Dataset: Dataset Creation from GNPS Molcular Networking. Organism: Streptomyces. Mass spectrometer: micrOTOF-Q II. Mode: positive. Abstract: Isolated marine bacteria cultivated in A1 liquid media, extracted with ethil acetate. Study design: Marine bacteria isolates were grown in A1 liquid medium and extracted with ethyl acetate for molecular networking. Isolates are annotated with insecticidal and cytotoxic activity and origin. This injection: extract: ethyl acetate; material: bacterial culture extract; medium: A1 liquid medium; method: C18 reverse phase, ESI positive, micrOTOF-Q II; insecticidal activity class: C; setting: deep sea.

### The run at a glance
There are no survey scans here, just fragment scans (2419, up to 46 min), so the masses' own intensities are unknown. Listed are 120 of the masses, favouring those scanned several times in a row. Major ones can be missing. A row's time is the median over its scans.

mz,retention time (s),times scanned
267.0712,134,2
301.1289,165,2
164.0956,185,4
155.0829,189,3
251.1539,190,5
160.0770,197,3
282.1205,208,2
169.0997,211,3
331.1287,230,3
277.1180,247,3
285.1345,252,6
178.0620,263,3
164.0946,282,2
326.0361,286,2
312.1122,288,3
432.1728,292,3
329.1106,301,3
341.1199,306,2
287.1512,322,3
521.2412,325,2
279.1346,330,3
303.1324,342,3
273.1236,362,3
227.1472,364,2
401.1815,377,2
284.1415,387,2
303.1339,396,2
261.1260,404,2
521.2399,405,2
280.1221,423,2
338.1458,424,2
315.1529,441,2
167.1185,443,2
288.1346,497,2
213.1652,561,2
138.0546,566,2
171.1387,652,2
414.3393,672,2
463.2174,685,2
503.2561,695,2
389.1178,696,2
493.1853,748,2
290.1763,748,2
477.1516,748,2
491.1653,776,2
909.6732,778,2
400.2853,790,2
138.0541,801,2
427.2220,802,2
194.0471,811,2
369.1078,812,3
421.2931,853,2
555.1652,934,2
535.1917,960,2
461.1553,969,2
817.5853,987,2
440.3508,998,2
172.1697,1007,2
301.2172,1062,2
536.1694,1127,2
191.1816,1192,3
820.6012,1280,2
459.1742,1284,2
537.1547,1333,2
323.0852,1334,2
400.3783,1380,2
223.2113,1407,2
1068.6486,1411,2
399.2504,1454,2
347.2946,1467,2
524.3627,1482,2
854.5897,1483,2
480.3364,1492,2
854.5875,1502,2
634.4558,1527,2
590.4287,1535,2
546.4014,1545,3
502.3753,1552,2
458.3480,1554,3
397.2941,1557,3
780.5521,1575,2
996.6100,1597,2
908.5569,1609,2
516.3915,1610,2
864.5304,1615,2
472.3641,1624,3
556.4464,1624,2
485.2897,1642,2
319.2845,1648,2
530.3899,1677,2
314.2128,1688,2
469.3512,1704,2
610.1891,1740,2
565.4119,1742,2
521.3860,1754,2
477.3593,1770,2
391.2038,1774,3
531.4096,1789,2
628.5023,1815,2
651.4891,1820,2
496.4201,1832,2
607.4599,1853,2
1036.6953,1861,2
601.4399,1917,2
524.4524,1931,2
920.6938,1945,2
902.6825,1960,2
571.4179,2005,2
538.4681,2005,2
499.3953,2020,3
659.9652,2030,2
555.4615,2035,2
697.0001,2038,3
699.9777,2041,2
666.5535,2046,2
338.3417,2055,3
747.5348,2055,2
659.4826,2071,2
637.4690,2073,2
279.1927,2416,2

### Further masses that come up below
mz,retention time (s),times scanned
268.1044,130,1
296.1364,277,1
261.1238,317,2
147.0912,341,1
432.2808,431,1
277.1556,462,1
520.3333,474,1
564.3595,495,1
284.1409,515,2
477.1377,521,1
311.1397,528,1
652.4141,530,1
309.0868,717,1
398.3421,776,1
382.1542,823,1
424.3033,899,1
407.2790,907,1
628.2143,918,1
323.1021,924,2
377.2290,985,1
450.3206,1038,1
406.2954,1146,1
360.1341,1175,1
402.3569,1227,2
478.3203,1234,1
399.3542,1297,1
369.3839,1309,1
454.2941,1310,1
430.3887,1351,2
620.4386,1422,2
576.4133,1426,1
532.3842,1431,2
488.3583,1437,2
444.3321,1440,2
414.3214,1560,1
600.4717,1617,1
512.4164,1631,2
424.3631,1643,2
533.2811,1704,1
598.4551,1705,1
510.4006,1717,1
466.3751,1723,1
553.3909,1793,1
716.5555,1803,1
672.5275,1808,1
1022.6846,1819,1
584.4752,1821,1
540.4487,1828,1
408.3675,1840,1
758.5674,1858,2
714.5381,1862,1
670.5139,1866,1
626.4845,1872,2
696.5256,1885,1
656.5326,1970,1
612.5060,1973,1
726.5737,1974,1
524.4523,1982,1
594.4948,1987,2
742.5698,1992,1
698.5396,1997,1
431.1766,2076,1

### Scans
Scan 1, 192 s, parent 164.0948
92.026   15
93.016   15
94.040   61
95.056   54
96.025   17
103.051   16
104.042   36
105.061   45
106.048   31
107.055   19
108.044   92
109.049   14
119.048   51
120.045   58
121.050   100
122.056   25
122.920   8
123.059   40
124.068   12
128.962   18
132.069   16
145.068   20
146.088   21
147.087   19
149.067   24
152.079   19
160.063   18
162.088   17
Tentatively 6-dimethylaminopurine, CN(C)c1ncnc2nc[nH]c12 (C7H9N5, [M+H]+). Much of the strong signal is not assigned to this ion.

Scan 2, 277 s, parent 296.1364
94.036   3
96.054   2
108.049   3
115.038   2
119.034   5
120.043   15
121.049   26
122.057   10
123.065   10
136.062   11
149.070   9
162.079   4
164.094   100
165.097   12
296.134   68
C12H17N5O4, seen as [M+H]+. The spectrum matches N6,N6-Dimethyladenosine, CN(C)c1ncnc2c1ncn2C1OC(CO)C(O)C1O (MSI level 2). (Nucleosides, nucleotides, and analogues > Purine nucleosides).
Peaks:
- m/z 296.134 C12H18N5O4+ (precursor)
- m/z 149.070 C8H9N2O+
- m/z 120.043 C7H6NO+
- m/z 96.054 C4H6N3+

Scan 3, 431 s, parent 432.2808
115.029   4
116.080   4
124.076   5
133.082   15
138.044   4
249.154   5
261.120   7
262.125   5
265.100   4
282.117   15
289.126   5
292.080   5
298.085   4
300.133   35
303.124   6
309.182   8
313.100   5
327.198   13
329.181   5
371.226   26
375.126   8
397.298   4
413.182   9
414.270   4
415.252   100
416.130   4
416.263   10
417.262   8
Tentatively Nonaethylene glycol, OCCOCCOCCOCCOCCOCCOCCOCCOCCO (C18H38O10, [M+NH4]+). A better scan would help confirm this.
Ranked candidates for C18H38O10 [M+NH4]+:
- 60% Nonaethylene glycol, OCCOCCOCCOCCOCCOCCOCCOCCOCCO
- 40% something else
Peaks:
- m/z 415.252 C18H39O10+ (NH3 lost)
- m/z 371.226 C16H35O9+ (C2H7NO lost)
- m/z 329.181 C13H29O9+
- m/z 327.198 C14H31O8+
- m/z 303.124 C10H23O10+

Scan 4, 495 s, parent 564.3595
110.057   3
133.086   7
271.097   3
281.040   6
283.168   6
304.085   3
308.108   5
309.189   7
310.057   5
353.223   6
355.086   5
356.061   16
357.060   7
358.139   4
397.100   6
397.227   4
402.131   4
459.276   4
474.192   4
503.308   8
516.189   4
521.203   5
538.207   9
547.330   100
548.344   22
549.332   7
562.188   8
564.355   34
Likely dodecaethylene glycol, OCCOCCOCCOCCOCCOCCOCCOCCOCCOCCOCCOCCO (C24H50O13, [M+NH4]+). Likely class: Organooxygen compounds. A better scan would help confirm this.
Ranked candidates for C24H50O13 [M+NH4]+:
- 76% dodecaethylene glycol, OCCOCCOCCOCCOCCOCCOCCOCCOCCOCCOCCOCCO
- 24% something else
Peaks:
- m/z 547.330 C24H51O13+ (NH3 lost)
- m/z 503.308 C22H47O12+ (*OCCOCCOCCOCCOCCOCCOCCOCCOCCOCCOCCO)
- m/z 309.189 C14H29O7+ (*CCOCCOCCOCCOCCOCCOCCO)
- m/z 283.168 C19H23O2+
- m/z 133.086 C6H13O3+ (*CCOCCOCCO)

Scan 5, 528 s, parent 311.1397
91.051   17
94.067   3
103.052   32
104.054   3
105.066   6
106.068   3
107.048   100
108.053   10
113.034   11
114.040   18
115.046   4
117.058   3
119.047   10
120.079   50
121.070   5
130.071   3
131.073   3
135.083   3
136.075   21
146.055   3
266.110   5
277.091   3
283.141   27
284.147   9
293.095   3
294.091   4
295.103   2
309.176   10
[M+H]+ of C18H18N2O3; probably cyclo(L-Tyr-Phe), O=C1NC(Cc2ccc(O)cc2)C(=O)NC1Cc1ccccc1 or a near isomer. Likely class: Carboxylic acids and derivatives.
Peaks:
- m/z 283.141 C17H19N2O2+ (CO lost)
- m/z 136.075 C8H10NO+
- m/z 120.079 C8H10N+
- m/z 119.047 C8H7O+
- m/z 113.034 C4H5N2O2+
- m/z 107.048 C7H7O+
- m/z 105.066 C3H9N2O2+
- m/z 103.052 C3H7N2O2+
- m/z 91.051 C2H7N2O2+

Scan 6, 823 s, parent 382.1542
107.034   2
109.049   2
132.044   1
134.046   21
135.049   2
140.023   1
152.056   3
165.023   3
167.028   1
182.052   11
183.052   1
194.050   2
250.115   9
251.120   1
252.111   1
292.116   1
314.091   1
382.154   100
Likely CSc1nc(NCC=C(C)C)c2ncn(C3OC(CO)C(O)C3O)c2n1 (C16H23N5O4S, [M+H]+). Likely class: Purine nucleosides.
Ranked candidates for C16H23N5O4S [M+H]+:
- 73% CSc1nc(NCC=C(C)C)c2ncn(C3OC(CO)C(O)C3O)c2n1
- 27% something else
Peaks:
- m/z 382.154 C16H24N5O4S+ (precursor)
- m/z 314.091 C11H16N5O4S+ (*Nc1nc(SC)nc2c1ncn2C1OC(CO)C(O)C1O)
- m/z 292.116 C16H14N5O+
- m/z 250.115 C12H16N3O3+
- m/z 167.028 C7H7N2OS+
- m/z 152.056 C5H6N5O+
- m/z 132.044 C8H6NO+

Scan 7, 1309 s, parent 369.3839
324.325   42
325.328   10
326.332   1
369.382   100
[M+H]+ of C23H48N2O; probably Stearamidopropyl dimethylamine, CCCCCCCCCCCCCCCCCC(=O)NCCCN(C)C or a near isomer. Likely class: Fatty Acyls.
Peaks:
- m/z 369.382 C23H49N2O+ (precursor)
- m/z 324.325 C21H42NO+ (C2H7N lost)

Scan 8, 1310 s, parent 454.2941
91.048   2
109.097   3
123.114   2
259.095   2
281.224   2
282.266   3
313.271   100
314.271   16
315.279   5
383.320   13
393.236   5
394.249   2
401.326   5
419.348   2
Lipid: LPE 16:0 (C21H44NO7P, [M+H]+).
Peaks:
- m/z 393.236 C19H38O6P+ (C2H7NO lost)
- m/z 313.271 C19H37O3+

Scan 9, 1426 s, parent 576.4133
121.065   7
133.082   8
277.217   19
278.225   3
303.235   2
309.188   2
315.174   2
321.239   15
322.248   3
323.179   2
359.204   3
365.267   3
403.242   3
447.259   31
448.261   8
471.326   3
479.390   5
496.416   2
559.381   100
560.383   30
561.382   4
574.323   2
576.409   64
Tentatively Anapoe-X-114, CC(C)(C)CC(C)(C)c1ccc(OCCOCCOCCOCCOCCOCCOCCOCCO)cc1 (C30H54O9, [M+NH4]+). Likely class: Benzene and substituted derivatives.
Ranked candidates for C30H54O9 [M+NH4]+:
- 62% Anapoe-X-114, CC(C)(C)CC(C)(C)c1ccc(OCCOCCOCCOCCOCCOCCOCCOCCO)cc1
- 38% something else
Peaks:
- m/z 576.409 C30H58NO9+ (precursor)
- m/z 559.381 C30H55O9+ (NH3 lost)
- m/z 479.390 C26H55O7+ (C4H3NO2 lost)
- m/z 447.259 C22H39O9+
- m/z 277.217 C18H29O2+
- m/z 121.065 C8H9O+

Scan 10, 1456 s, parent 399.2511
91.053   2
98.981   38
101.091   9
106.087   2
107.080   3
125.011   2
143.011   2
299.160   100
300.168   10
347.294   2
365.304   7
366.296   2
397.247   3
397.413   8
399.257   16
[M+H]+ of C18H39O7P; probably Tri(butoxyethyl)phosphate, CCCCOCCOP(=O)(OCCOCCCC)OCCOCCCC or a near isomer. Likely class: Organic phosphoric acids and derivatives.
Ranked candidates for C18H39O7P [M+H]+:
- 50% Tri(butoxyethyl)phosphate, CCCCOCCOP(=O)(OCCOCCCC)OCCOCCCC
- 14% tris[1-(2-methylpropoxy)ethyl] phosphate, CC(C)COC(C)OP(=O)(OC(C)OCC(C)C)OC(C)OCC(C)C
- 36% something else
Peaks:
- m/z 299.160 C12H28O6P+

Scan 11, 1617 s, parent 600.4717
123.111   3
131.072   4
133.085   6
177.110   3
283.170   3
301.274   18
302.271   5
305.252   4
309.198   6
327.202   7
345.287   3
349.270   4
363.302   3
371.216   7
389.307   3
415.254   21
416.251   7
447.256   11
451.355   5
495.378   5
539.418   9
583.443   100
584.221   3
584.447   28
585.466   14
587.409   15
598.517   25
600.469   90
[M+NH4]+ of C30H62O10; a weak lead is Polidocanol, CCCCCCCCCCCCOCCOCCOCCOCCOCCOCCOCCOCCOCCO or something close to it. Likely class: Organooxygen compounds.
Peaks:
- m/z 600.469 C30H66NO10+ (precursor)
- m/z 583.443 C30H63O10+ (NH3 lost)
- m/z 539.418 C28H59O9+ (C2H7NO lost)
- m/z 416.251 C17H38NO10+
- m/z 415.254 C18H39O10+
- m/z 327.202 C14H31O8+
- m/z 302.271 C17H36NO3+
- m/z 301.274 C18H37O3+
- m/z 133.085 C6H13O3+

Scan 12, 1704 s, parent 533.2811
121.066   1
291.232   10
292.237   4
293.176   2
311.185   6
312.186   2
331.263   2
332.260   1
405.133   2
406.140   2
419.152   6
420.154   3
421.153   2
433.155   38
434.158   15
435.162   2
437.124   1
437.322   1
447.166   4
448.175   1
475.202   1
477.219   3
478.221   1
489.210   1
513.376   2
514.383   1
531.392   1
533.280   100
Formula C35H36N2O3, ion [M+H]+. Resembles 2-Anilino-3-methyl-6-(dibutylamino)fluoran (CCCCN(CCCC)c1ccc2c(c1)Oc1cc(C)c(Nc3ccccc3)cc1C21OC(=O)c2ccccc21) but not peak for peak; possibly an isomer. Class: Organoheterocyclic compounds > Benzopyrans.
Peaks:
- m/z 533.280 C35H37N2O3+ (precursor)
- m/z 477.219 C31H29N2O3+ (C4H8 lost)
- m/z 447.166 C29H23N2O3+ (C6H14 lost)
- m/z 433.155 C28H21N2O3+

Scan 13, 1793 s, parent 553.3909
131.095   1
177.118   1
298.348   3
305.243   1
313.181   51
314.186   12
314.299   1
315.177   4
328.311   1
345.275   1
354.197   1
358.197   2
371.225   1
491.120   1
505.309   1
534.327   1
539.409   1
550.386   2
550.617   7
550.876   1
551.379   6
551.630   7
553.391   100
[M+Na]+ of C30H58O5S; a weak lead is CCCCCCCCCCCCOC(=O)CCSCCC(=O)OCCCCCCC(O)CCCCC or something close to it. Another ion of the same compound would help confirm this.

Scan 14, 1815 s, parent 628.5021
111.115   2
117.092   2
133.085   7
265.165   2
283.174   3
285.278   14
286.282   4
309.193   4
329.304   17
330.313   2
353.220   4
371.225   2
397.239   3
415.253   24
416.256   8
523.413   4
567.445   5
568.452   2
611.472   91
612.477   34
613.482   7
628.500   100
[M+NH4]+ of C32H66O10; a weak lead is CCCCCCCCCCCCCCOCCOCCOCCOCCOCCOCCOCCOCCOCCO or something close to it. Likely class: Organooxygen compounds.
Peaks:
- m/z 628.500 C32H70NO10+ (precursor)
- m/z 611.472 C32H67O10+ (NH3 lost)
- m/z 567.445 C30H63O9+ (C2H7NO lost)
- m/z 523.413 C28H59O8+
- m/z 415.253 C18H39O10+
- m/z 329.304 C20H41O3+
- m/z 285.278 C18H37O2+
- m/z 133.085 C6H13O3+

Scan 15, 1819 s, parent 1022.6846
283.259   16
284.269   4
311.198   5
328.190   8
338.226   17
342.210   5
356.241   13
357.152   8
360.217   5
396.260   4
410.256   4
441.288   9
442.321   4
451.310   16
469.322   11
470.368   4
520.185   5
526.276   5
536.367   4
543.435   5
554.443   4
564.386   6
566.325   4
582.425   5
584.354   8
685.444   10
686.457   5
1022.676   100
[M+H]+ of C52H91N7O13; a weak lead is Surfactin B, CC(C)CCCCCCCCC1CC(=O)NC(CCC(=O)O)C(=O)NC(CC(C)C)C(=O)NC(CC(C)C)C(=O)NC(C(C)C)C(=O)NC(CC(=O)O)C(=O)NC(CC(C)C)C(=O)NC(CC(C)C)C(=O)O1 or something close to it. Likely class: Peptidomimetics.
Ranked candidates for C52H91N7O13 [M+H]+:
- 41% Surfactin B, CC(C)CCCCCCCCC1CC(=O)NC(CCC(=O)O)C(=O)NC(CC(C)C)C(=O)NC(CC(C)C)C(=O)NC(C(C)C)C(=O)NC(CC(=O)O)C(=O)NC(CC(C)C)C(=O)NC(CC(C)C)C(=O)O1
- 7% Surfactin, CCCCCCCCCCCC1CC(=O)NC(CCC(=O)O)C(=O)NC(CC(C)C)C(=O)NC(CC(C)C)C(=O)NC(C(C)C)C(=O)NC(CC(=O)O)C(=O)NC(CC(C)C)C(=O)NC(CC(C)C)C(=O)O1
- 52% something else
Peaks:
- m/z 1022.676 C52H92N7O13+ (precursor)
- m/z 284.269 C16H34N3O+

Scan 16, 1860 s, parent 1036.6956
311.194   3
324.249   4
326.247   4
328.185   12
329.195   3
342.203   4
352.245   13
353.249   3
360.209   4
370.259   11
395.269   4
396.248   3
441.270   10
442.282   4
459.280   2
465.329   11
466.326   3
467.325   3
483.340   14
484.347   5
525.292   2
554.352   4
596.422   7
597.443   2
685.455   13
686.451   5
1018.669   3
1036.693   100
[M+H]+ of C53H93N7O13; a weak lead is Pumilacidin B, CC(C)CCCCCCCCCC1CC(=O)NC(CCC(=O)O)C(=O)NC(CC(C)C)C(=O)NC(CC(C)C)C(=O)NC(CC(C)C)C(=O)NC(CC(=O)O)C(=O)NC(CC(C)C)C(=O)NC(C(C)C)C(=O)O1 or something close to it.
Peaks:
- m/z 1036.693 C53H94N7O13+ (precursor)
- m/z 1018.669 C53H92N7O12+ (H2O lost)

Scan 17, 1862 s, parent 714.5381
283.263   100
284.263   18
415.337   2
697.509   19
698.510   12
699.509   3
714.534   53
[M+NH4]+ of C36H72O12; probably CCCCCCCCCCCCCCCC(=O)OCCOCCOCCOCCOCCOCCOCCOCCOCCOCCO or a near isomer. Likely class: Fatty Acyls.
Peaks:
- m/z 714.534 C36H76NO12+ (precursor)
- m/z 697.509 C36H73O12+ (NH3 lost)
- m/z 283.263 C18H35O2+

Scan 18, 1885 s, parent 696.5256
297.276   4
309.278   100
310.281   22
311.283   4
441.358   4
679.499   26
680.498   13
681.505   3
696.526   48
[M+NH4]+ of C36H70O11; a weak lead is CCCCCCCCC=CCCCCCCCC(=O)OCCOCCOCCOCCOCCOCCOCCOCCOCCO or something close to it. Likely class: Fatty Acyls.
Peaks:
- m/z 696.526 C36H74NO11+ (precursor)
- m/z 680.498 C35H70NO11+ (CH4 lost)
- m/z 679.499 C36H71O11+ (NH3 lost)
- m/z 309.278 C20H37O2+

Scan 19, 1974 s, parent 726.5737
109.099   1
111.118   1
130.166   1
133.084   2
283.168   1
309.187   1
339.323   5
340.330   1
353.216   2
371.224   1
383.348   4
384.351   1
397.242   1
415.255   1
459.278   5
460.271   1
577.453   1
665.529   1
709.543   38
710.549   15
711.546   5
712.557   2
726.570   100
[M+NH4]+ of C38H76O11; a weak lead is CCCCCCCCC=CCCCCCCCCOCCOCCOCCOCCOCCOCCOCCOCCOCCOCCO or something close to it.
Peaks:
- m/z 726.570 C38H80NO11+ (precursor)
- m/z 709.543 C38H77O11+ (NH3 lost)
- m/z 459.278 C20H43O11+
- m/z 383.348 C24H47O3+
- m/z 353.216 C16H33O8+
- m/z 339.323 C22H43O2+

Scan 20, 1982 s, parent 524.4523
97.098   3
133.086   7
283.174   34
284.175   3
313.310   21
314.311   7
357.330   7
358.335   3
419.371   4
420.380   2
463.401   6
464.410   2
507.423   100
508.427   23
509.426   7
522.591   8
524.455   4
[M+NH4]+ of C28H58O7; a weak lead is CCCCCCCCCCCCCCCCOCCOCCOCCOCCOCCOCCO or something close to it. Likely class: Organooxygen compounds.
Peaks:
- m/z 524.455 C28H62NO7+ (precursor)
- m/z 507.423 C28H59O7+ (NH3 lost)
- m/z 463.401 C26H55O6+ (C2H7NO lost)
- m/z 283.174 C12H27O7+

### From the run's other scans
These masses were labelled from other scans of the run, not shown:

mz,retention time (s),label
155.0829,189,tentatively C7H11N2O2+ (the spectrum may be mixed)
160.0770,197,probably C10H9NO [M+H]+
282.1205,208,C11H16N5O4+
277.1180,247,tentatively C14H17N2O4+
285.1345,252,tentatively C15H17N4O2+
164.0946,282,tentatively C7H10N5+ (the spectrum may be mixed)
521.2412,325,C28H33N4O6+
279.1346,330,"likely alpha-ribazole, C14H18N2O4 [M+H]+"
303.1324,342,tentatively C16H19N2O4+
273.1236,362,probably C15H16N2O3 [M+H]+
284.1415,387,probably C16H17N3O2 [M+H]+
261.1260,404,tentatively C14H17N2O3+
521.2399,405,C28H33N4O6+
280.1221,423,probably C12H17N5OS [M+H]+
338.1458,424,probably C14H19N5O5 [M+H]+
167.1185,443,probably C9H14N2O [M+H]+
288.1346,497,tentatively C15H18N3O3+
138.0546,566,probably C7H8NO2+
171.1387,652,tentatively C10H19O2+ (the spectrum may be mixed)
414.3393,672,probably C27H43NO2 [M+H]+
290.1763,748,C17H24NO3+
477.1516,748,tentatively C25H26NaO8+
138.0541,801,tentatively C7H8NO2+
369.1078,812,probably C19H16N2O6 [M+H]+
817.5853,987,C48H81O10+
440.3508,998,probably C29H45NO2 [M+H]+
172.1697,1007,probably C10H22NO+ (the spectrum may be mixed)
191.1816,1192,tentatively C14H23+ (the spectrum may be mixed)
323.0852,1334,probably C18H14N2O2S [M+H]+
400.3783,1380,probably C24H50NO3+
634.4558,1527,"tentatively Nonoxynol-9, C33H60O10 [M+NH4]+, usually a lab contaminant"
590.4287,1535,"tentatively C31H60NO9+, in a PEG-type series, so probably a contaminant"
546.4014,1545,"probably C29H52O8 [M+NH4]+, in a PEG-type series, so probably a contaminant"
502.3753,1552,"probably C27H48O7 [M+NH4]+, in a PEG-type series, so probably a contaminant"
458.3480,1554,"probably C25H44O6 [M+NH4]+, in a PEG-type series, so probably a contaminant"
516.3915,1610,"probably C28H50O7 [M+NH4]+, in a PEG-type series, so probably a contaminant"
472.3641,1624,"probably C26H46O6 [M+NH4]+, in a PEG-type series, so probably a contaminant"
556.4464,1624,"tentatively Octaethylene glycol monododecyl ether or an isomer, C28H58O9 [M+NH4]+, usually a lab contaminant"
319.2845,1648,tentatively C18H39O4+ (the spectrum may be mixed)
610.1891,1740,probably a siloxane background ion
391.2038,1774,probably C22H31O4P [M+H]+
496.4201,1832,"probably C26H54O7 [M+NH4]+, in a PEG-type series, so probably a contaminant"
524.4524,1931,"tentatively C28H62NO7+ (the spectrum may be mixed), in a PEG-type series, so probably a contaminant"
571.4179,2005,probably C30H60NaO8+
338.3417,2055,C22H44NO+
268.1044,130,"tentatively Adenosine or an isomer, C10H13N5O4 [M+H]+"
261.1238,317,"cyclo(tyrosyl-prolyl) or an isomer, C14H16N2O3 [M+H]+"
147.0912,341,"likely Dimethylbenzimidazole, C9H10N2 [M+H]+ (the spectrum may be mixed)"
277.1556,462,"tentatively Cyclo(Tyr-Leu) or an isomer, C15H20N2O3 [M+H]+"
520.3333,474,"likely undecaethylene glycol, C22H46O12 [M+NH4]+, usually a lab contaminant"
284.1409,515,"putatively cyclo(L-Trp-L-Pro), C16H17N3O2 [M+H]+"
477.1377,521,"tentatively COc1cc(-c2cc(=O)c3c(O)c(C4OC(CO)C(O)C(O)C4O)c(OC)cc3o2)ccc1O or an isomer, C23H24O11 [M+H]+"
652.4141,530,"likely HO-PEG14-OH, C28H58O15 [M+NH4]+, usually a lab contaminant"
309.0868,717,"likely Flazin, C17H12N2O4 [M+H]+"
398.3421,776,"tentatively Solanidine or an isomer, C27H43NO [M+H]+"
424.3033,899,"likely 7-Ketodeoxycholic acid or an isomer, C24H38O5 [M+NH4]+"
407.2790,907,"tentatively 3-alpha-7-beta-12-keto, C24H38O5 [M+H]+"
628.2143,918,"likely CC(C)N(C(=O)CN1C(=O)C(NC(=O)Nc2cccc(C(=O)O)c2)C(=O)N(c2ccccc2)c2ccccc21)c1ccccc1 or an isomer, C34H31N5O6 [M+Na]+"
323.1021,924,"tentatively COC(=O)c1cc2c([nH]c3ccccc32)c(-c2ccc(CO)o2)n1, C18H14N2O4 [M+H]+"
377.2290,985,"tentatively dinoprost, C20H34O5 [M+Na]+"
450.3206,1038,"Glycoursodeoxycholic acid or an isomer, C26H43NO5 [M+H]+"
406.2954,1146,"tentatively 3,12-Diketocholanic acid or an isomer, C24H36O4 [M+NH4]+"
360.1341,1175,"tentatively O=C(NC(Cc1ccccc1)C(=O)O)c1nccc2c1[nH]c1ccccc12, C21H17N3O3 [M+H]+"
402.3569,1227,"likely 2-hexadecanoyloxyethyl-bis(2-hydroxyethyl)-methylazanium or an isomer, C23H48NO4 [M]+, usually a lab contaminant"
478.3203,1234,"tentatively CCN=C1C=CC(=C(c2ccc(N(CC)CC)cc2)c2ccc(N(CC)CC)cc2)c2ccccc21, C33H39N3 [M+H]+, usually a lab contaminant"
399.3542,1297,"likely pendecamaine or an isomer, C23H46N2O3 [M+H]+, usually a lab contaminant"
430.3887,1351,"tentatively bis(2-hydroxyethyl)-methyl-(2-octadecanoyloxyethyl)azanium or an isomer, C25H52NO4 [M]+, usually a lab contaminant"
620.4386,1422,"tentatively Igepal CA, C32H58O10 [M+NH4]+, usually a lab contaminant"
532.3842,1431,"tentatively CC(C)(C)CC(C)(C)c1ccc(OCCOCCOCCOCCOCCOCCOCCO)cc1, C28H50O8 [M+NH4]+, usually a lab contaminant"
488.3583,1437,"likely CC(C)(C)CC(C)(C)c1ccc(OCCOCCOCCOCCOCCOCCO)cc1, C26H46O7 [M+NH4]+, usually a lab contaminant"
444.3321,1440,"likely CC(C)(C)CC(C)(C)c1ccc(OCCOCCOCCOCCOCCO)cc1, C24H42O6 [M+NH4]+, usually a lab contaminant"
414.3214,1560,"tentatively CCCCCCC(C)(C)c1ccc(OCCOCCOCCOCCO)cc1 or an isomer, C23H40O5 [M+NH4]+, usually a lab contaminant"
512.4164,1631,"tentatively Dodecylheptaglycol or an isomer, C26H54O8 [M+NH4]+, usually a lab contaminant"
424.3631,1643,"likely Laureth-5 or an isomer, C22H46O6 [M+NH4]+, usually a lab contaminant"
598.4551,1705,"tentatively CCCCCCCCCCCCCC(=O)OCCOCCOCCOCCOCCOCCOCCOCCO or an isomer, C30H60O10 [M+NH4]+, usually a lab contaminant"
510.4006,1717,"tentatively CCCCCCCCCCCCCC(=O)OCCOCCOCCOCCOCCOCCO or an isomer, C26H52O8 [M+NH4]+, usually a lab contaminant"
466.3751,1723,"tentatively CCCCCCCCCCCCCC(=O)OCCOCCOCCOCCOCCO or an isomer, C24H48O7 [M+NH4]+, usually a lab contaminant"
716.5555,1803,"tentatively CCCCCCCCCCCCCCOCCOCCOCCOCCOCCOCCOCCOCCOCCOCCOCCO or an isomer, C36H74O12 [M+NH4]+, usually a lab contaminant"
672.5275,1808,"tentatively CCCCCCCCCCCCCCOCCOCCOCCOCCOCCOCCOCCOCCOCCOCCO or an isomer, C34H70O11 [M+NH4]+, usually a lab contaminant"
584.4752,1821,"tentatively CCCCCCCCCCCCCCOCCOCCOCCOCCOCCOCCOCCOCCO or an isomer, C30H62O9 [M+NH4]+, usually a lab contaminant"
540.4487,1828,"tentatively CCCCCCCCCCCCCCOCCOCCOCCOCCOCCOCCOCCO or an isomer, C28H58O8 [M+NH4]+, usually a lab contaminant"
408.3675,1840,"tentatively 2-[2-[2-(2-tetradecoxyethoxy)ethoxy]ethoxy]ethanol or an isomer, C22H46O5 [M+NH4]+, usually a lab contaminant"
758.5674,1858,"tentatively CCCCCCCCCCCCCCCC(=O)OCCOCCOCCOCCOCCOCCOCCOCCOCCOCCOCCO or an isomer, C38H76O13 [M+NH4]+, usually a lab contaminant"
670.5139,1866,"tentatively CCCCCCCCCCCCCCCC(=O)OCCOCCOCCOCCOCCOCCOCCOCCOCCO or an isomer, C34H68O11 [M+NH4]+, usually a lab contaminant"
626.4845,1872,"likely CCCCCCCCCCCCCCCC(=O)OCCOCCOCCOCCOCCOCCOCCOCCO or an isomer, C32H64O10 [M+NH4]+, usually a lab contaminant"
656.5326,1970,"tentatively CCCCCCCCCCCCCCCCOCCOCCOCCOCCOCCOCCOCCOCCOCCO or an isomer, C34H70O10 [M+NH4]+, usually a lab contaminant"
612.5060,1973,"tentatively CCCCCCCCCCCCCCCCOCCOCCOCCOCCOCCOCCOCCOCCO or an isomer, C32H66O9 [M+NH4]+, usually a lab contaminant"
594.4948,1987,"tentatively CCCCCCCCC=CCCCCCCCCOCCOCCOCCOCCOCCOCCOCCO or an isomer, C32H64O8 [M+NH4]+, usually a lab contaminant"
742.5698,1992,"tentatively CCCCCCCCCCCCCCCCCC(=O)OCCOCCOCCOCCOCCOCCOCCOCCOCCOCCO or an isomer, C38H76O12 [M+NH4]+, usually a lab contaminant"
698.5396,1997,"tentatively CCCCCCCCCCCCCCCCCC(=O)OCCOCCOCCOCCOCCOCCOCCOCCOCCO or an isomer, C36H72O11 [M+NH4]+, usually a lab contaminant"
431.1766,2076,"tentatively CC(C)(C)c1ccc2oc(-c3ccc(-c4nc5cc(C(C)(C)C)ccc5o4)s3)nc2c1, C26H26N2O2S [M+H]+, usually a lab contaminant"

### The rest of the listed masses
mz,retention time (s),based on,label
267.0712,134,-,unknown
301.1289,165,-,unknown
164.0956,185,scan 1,"tentatively 6-dimethylaminopurine, C7H9N5 [M+H]+ (the spectrum may be mixed)"
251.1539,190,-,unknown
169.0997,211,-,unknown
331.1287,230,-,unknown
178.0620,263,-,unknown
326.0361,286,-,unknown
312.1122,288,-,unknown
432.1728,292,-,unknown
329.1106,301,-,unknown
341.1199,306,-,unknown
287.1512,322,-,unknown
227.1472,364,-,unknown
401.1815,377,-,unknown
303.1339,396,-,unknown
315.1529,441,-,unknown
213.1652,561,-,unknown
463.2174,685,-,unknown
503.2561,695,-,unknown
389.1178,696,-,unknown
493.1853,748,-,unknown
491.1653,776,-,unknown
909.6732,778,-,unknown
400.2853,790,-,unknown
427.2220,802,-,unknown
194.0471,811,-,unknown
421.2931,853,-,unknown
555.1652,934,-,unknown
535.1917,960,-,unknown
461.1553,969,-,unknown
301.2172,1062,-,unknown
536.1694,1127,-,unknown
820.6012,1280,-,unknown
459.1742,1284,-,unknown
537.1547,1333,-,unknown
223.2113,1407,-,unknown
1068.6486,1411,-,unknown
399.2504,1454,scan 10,"likely Tri(butoxyethyl)phosphate or an isomer, C18H39O7P [M+H]+, usually a lab contaminant"
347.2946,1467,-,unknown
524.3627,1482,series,"probably an ethoxylated polymer, in a series 44.026 Da apart in neutral mass"
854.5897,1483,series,"probably an ethoxylated polymer, in a series 44.026 Da apart in neutral mass"
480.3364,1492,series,"probably an ethoxylated polymer, in a series 44.026 Da apart in neutral mass"
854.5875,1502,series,"probably an ethoxylated polymer, in a series 44.026 Da apart in neutral mass"
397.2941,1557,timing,"probably [M+H]+ of the molecule that gives 414.3214 (tentatively CCCCCCC(C)(C)c1ccc(OCCOCCOCCOCCO)cc1 or an isomer), usually a lab contaminant"
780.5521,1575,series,"probably an ethoxylated polymer, in a series 44.026 Da apart in neutral mass"
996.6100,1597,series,"probably an ethoxylated polymer, in a series 44.026 Da apart in neutral mass"
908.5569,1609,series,"probably an ethoxylated polymer, in a series 44.026 Da apart in neutral mass"
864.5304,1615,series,"probably an ethoxylated polymer, in a series 44.026 Da apart in neutral mass"
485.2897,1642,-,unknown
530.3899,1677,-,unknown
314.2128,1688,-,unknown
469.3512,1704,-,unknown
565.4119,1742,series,"probably an ethoxylated polymer, in a series 44.026 Da apart in neutral mass"
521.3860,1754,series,"probably an ethoxylated polymer, in a series 44.026 Da apart in neutral mass"
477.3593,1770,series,"probably an ethoxylated polymer, in a series 44.026 Da apart in neutral mass"
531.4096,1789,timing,"probably [M+H]+ of the molecule that gives 553.3909 (tentatively CCCCCCCCCCCCOC(=O)CCSCCC(=O)OCCCCCCC(O)CCCCC or an isomer), usually a lab contaminant"
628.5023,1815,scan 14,"tentatively CCCCCCCCCCCCCCOCCOCCOCCOCCOCCOCCOCCOCCOCCO or an isomer, C32H66O10 [M+NH4]+, usually a lab contaminant"
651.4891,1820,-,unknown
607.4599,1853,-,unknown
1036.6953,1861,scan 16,"tentatively Pumilacidin B or an isomer, C53H93N7O13 [M+H]+"
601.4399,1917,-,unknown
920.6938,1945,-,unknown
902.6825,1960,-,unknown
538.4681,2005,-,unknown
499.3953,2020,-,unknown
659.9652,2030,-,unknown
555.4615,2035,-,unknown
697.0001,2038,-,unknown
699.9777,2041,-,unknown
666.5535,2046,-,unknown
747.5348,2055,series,"probably an ethoxylated polymer, in a series 44.026 Da apart in neutral mass"
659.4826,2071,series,"probably an ethoxylated polymer, in a series 44.026 Da apart in neutral mass"
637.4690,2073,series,"probably an ethoxylated polymer, in a series 44.026 Da apart in neutral mass"
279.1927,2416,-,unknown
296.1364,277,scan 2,"putatively N6,N6-Dimethyladenosine, C12H17N5O4 [M+H]+"
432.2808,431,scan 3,"tentatively Nonaethylene glycol, C18H38O10 [M+NH4]+, usually a lab contaminant"
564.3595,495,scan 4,"likely dodecaethylene glycol, C24H50O13 [M+NH4]+, usually a lab contaminant"
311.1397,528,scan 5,"likely cyclo(L-Tyr-Phe) or an isomer, C18H18N2O3 [M+H]+"
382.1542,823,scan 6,"likely CSc1nc(NCC=C(C)C)c2ncn(C3OC(CO)C(O)C3O)c2n1, C16H23N5O4S [M+H]+"
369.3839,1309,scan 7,"likely Stearamidopropyl dimethylamine or an isomer, C23H48N2O [M+H]+, usually a lab contaminant"
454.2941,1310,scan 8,"LPE 16:0, C21H44NO7P [M+H]+"
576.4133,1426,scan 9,"tentatively Anapoe-X-114, C30H54O9 [M+NH4]+, usually a lab contaminant"
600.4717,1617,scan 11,"tentatively Polidocanol or an isomer, C30H62O10 [M+NH4]+, usually a lab contaminant"
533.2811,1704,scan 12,"tentatively 2-Anilino-3-methyl-6-(dibutylamino)fluoran or an isomer, C35H36N2O3 [M+H]+, usually a lab contaminant"
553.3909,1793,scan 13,"tentatively CCCCCCCCCCCCOC(=O)CCSCCC(=O)OCCCCCCC(O)CCCCC or an isomer, C30H58O5S [M+Na]+, usually a lab contaminant"
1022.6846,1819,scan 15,"tentatively Surfactin B or an isomer, C52H91N7O13 [M+H]+"
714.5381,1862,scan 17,"likely CCCCCCCCCCCCCCCC(=O)OCCOCCOCCOCCOCCOCCOCCOCCOCCOCCO or an isomer, C36H72O12 [M+NH4]+, usually a lab contaminant"
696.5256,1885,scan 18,"tentatively CCCCCCCCC=CCCCCCCCC(=O)OCCOCCOCCOCCOCCOCCOCCOCCOCCO or an isomer, C36H70O11 [M+NH4]+, usually a lab contaminant"
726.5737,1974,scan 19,"tentatively CCCCCCCCC=CCCCCCCCCOCCOCCOCCOCCOCCOCCOCCOCCOCCOCCO or an isomer, C38H76O11 [M+NH4]+, usually a lab contaminant"
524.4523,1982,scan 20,"tentatively CCCCCCCCCCCCCCCCOCCOCCOCCOCCOCCOCCO or an isomer, C28H58O7 [M+NH4]+, usually a lab contaminant"

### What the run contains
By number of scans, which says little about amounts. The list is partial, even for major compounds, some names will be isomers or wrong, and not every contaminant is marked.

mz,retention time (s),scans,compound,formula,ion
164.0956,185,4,tentatively 6-dimethylaminopurine (the spectrum may be mixed),C7H9N5,[M+H]+
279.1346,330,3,likely alpha-ribazole,C14H18N2O4,[M+H]+
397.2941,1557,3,"tentatively CCCCCCC(C)(C)c1ccc(OCCOCCOCCOCCO)cc1 or an isomer, usually a lab contaminant",C23H40O5,probably [M+H]+
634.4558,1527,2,"tentatively Nonoxynol-9, usually a lab contaminant",C33H60O10,[M+NH4]+
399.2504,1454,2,"likely Tri(butoxyethyl)phosphate or an isomer, usually a lab contaminant",C18H39O7P,[M+H]+
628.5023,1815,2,"tentatively CCCCCCCCCCCCCCOCCOCCOCCOCCOCCOCCOCCOCCOCCO or an isomer, usually a lab contaminant",C32H66O10,[M+NH4]+
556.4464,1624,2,"tentatively Octaethylene glycol monododecyl ether or an isomer, usually a lab contaminant",C28H58O9,[M+NH4]+
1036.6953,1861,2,tentatively Pumilacidin B or an isomer,C53H93N7O13,[M+H]+
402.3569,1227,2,"likely 2-hexadecanoyloxyethyl-bis(2-hydroxyethyl)-methylazanium or an isomer, usually a lab contaminant",C23H48NO4,[M]+
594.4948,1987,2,"tentatively CCCCCCCCC=CCCCCCCCCOCCOCCOCCOCCOCCOCCOCCO or an isomer, usually a lab contaminant",C32H64O8,[M+NH4]+
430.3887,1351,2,"tentatively bis(2-hydroxyethyl)-methyl-(2-octadecanoyloxyethyl)azanium or an isomer, usually a lab contaminant",C25H52NO4,[M]+
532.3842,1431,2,"tentatively CC(C)(C)CC(C)(C)c1ccc(OCCOCCOCCOCCOCCOCCOCCO)cc1, usually a lab contaminant",C28H50O8,[M+NH4]+
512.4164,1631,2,"tentatively Dodecylheptaglycol or an isomer, usually a lab contaminant",C26H54O8,[M+NH4]+
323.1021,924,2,tentatively COC(=O)c1cc2c([nH]c3ccccc32)c(-c2ccc(CO)o2)n1,C18H14N2O4,[M+H]+
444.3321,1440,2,"likely CC(C)(C)CC(C)(C)c1ccc(OCCOCCOCCOCCOCCO)cc1, usually a lab contaminant",C24H42O6,[M+NH4]+
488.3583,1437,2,"likely CC(C)(C)CC(C)(C)c1ccc(OCCOCCOCCOCCOCCOCCO)cc1, usually a lab contaminant",C26H46O7,[M+NH4]+
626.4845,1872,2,"likely CCCCCCCCCCCCCCCC(=O)OCCOCCOCCOCCOCCOCCOCCOCCO or an isomer, usually a lab contaminant",C32H64O10,[M+NH4]+
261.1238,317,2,cyclo(tyrosyl-prolyl) or an isomer,C14H16N2O3,[M+H]+
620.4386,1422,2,"tentatively Igepal CA, usually a lab contaminant",C32H58O10,[M+NH4]+
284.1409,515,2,putatively cyclo(L-Trp-L-Pro),C16H17N3O2,[M+H]+
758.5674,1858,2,"tentatively CCCCCCCCCCCCCCCC(=O)OCCOCCOCCOCCOCCOCCOCCOCCOCCOCCOCCO or an isomer, usually a lab contaminant",C38H76O13,[M+NH4]+
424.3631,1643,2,"likely Laureth-5 or an isomer, usually a lab contaminant",C22H46O6,[M+NH4]+
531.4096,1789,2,"tentatively CCCCCCCCCCCCOC(=O)CCSCCC(=O)OCCCCCCC(O)CCCCC or an isomer, usually a lab contaminant",C30H58O5S,probably [M+H]+
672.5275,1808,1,"tentatively CCCCCCCCCCCCCCOCCOCCOCCOCCOCCOCCOCCOCCOCCOCCO or an isomer, usually a lab contaminant",C34H70O11,[M+NH4]+
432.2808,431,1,"tentatively Nonaethylene glycol, usually a lab contaminant",C18H38O10,[M+NH4]+
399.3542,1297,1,"likely pendecamaine or an isomer, usually a lab contaminant",C23H46N2O3,[M+H]+
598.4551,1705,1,"tentatively CCCCCCCCCCCCCC(=O)OCCOCCOCCOCCOCCOCCOCCOCCO or an isomer, usually a lab contaminant",C30H60O10,[M+NH4]+
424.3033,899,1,likely 7-Ketodeoxycholic acid or an isomer,C24H38O5,[M+NH4]+
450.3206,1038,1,Glycoursodeoxycholic acid or an isomer,C26H43NO5,[M+H]+
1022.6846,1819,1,tentatively Surfactin B or an isomer,C52H91N7O13,[M+H]+
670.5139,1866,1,"tentatively CCCCCCCCCCCCCCCC(=O)OCCOCCOCCOCCOCCOCCOCCOCCOCCO or an isomer, usually a lab contaminant",C34H68O11,[M+NH4]+
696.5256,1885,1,"tentatively CCCCCCCCC=CCCCCCCCC(=O)OCCOCCOCCOCCOCCOCCOCCOCCOCCO or an isomer, usually a lab contaminant",C36H70O11,[M+NH4]+
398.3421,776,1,tentatively Solanidine or an isomer,C27H43NO,[M+H]+
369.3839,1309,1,"likely Stearamidopropyl dimethylamine or an isomer, usually a lab contaminant",C23H48N2O,[M+H]+
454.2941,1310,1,LPE 16:0,C21H44NO7P,[M+H]+
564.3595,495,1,"likely dodecaethylene glycol, usually a lab contaminant",C24H50O13,[M+NH4]+
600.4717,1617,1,"tentatively Polidocanol or an isomer, usually a lab contaminant",C30H62O10,[M+NH4]+
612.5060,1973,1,"tentatively CCCCCCCCCCCCCCCCOCCOCCOCCOCCOCCOCCOCCOCCO or an isomer, usually a lab contaminant",C32H66O9,[M+NH4]+
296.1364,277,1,"putatively N6,N6-Dimethyladenosine",C12H17N5O4,[M+H]+
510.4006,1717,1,"tentatively CCCCCCCCCCCCCC(=O)OCCOCCOCCOCCOCCOCCO or an isomer, usually a lab contaminant",C26H52O8,[M+NH4]+
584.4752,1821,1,"tentatively CCCCCCCCCCCCCCOCCOCCOCCOCCOCCOCCOCCOCCO or an isomer, usually a lab contaminant",C30H62O9,[M+NH4]+
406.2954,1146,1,"tentatively 3,12-Diketocholanic acid or an isomer",C24H36O4,[M+NH4]+
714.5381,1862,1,"likely CCCCCCCCCCCCCCCC(=O)OCCOCCOCCOCCOCCOCCOCCOCCOCCOCCO or an isomer, usually a lab contaminant",C36H72O12,[M+NH4]+
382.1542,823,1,likely CSc1nc(NCC=C(C)C)c2ncn(C3OC(CO)C(O)C3O)c2n1,C16H23N5O4S,[M+H]+
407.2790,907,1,tentatively 3-alpha-7-beta-12-keto,C24H38O5,[M+H]+
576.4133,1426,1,"tentatively Anapoe-X-114, usually a lab contaminant",C30H54O9,[M+NH4]+
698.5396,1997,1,"tentatively CCCCCCCCCCCCCCCCCC(=O)OCCOCCOCCOCCOCCOCCOCCOCCOCCO or an isomer, usually a lab contaminant",C36H72O11,[M+NH4]+
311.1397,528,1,likely cyclo(L-Tyr-Phe) or an isomer,C18H18N2O3,[M+H]+
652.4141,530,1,"likely HO-PEG14-OH, usually a lab contaminant",C28H58O15,[M+NH4]+
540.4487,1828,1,"tentatively CCCCCCCCCCCCCCOCCOCCOCCOCCOCCOCCOCCO or an isomer, usually a lab contaminant",C28H58O8,[M+NH4]+
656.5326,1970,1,"tentatively CCCCCCCCCCCCCCCCOCCOCCOCCOCCOCCOCCOCCOCCOCCO or an isomer, usually a lab contaminant",C34H70O10,[M+NH4]+
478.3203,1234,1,"tentatively CCN=C1C=CC(=C(c2ccc(N(CC)CC)cc2)c2ccc(N(CC)CC)cc2)c2ccccc21, usually a lab contaminant",C33H39N3,[M+H]+
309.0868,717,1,likely Flazin,C17H12N2O4,[M+H]+
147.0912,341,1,likely Dimethylbenzimidazole (the spectrum may be mixed),C9H10N2,[M+H]+
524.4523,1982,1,"tentatively CCCCCCCCCCCCCCCCOCCOCCOCCOCCOCCOCCO or an isomer, usually a lab contaminant",C28H58O7,[M+NH4]+
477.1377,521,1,tentatively COc1cc(-c2cc(=O)c3c(O)c(C4OC(CO)C(O)C(O)C4O)c(OC)cc3o2)ccc1O or an isomer,C23H24O11,[M+H]+
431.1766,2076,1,"tentatively CC(C)(C)c1ccc2oc(-c3ccc(-c4nc5cc(C(C)(C)C)ccc5o4)s3)nc2c1, usually a lab contaminant",C26H26N2O2S,[M+H]+
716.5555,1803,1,"tentatively CCCCCCCCCCCCCCOCCOCCOCCOCCOCCOCCOCCOCCOCCOCCOCCO or an isomer, usually a lab contaminant",C36H74O12,[M+NH4]+
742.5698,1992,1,"tentatively CCCCCCCCCCCCCCCCCC(=O)OCCOCCOCCOCCOCCOCCOCCOCCOCCOCCO or an isomer, usually a lab contaminant",C38H76O12,[M+NH4]+
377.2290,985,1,tentatively dinoprost,C20H34O5,[M+Na]+
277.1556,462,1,tentatively Cyclo(Tyr-Leu) or an isomer,C15H20N2O3,[M+H]+
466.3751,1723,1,"tentatively CCCCCCCCCCCCCC(=O)OCCOCCOCCOCCOCCO or an isomer, usually a lab contaminant",C24H48O7,[M+NH4]+
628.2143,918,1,likely CC(C)N(C(=O)CN1C(=O)C(NC(=O)Nc2cccc(C(=O)O)c2)C(=O)N(c2ccccc2)c2ccccc21)c1ccccc1 or an isomer,C34H31N5O6,[M+Na]+
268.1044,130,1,tentatively Adenosine or an isomer,C10H13N5O4,[M+H]+
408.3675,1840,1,"tentatively 2-[2-[2-(2-tetradecoxyethoxy)ethoxy]ethoxy]ethanol or an isomer, usually a lab contaminant",C22H46O5,[M+NH4]+
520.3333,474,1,"likely undecaethylene glycol, usually a lab contaminant",C22H46O12,[M+NH4]+
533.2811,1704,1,"tentatively 2-Anilino-3-methyl-6-(dibutylamino)fluoran or an isomer, usually a lab contaminant",C35H36N2O3,[M+H]+
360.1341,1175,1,tentatively O=C(NC(Cc1ccccc1)C(=O)O)c1nccc2c1[nH]c1ccccc12,C21H17N3O3,[M+H]+
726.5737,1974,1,"tentatively CCCCCCCCC=CCCCCCCCCOCCOCCOCCOCCOCCOCCOCCOCCOCCOCCO or an isomer, usually a lab contaminant",C38H76O11,[M+NH4]+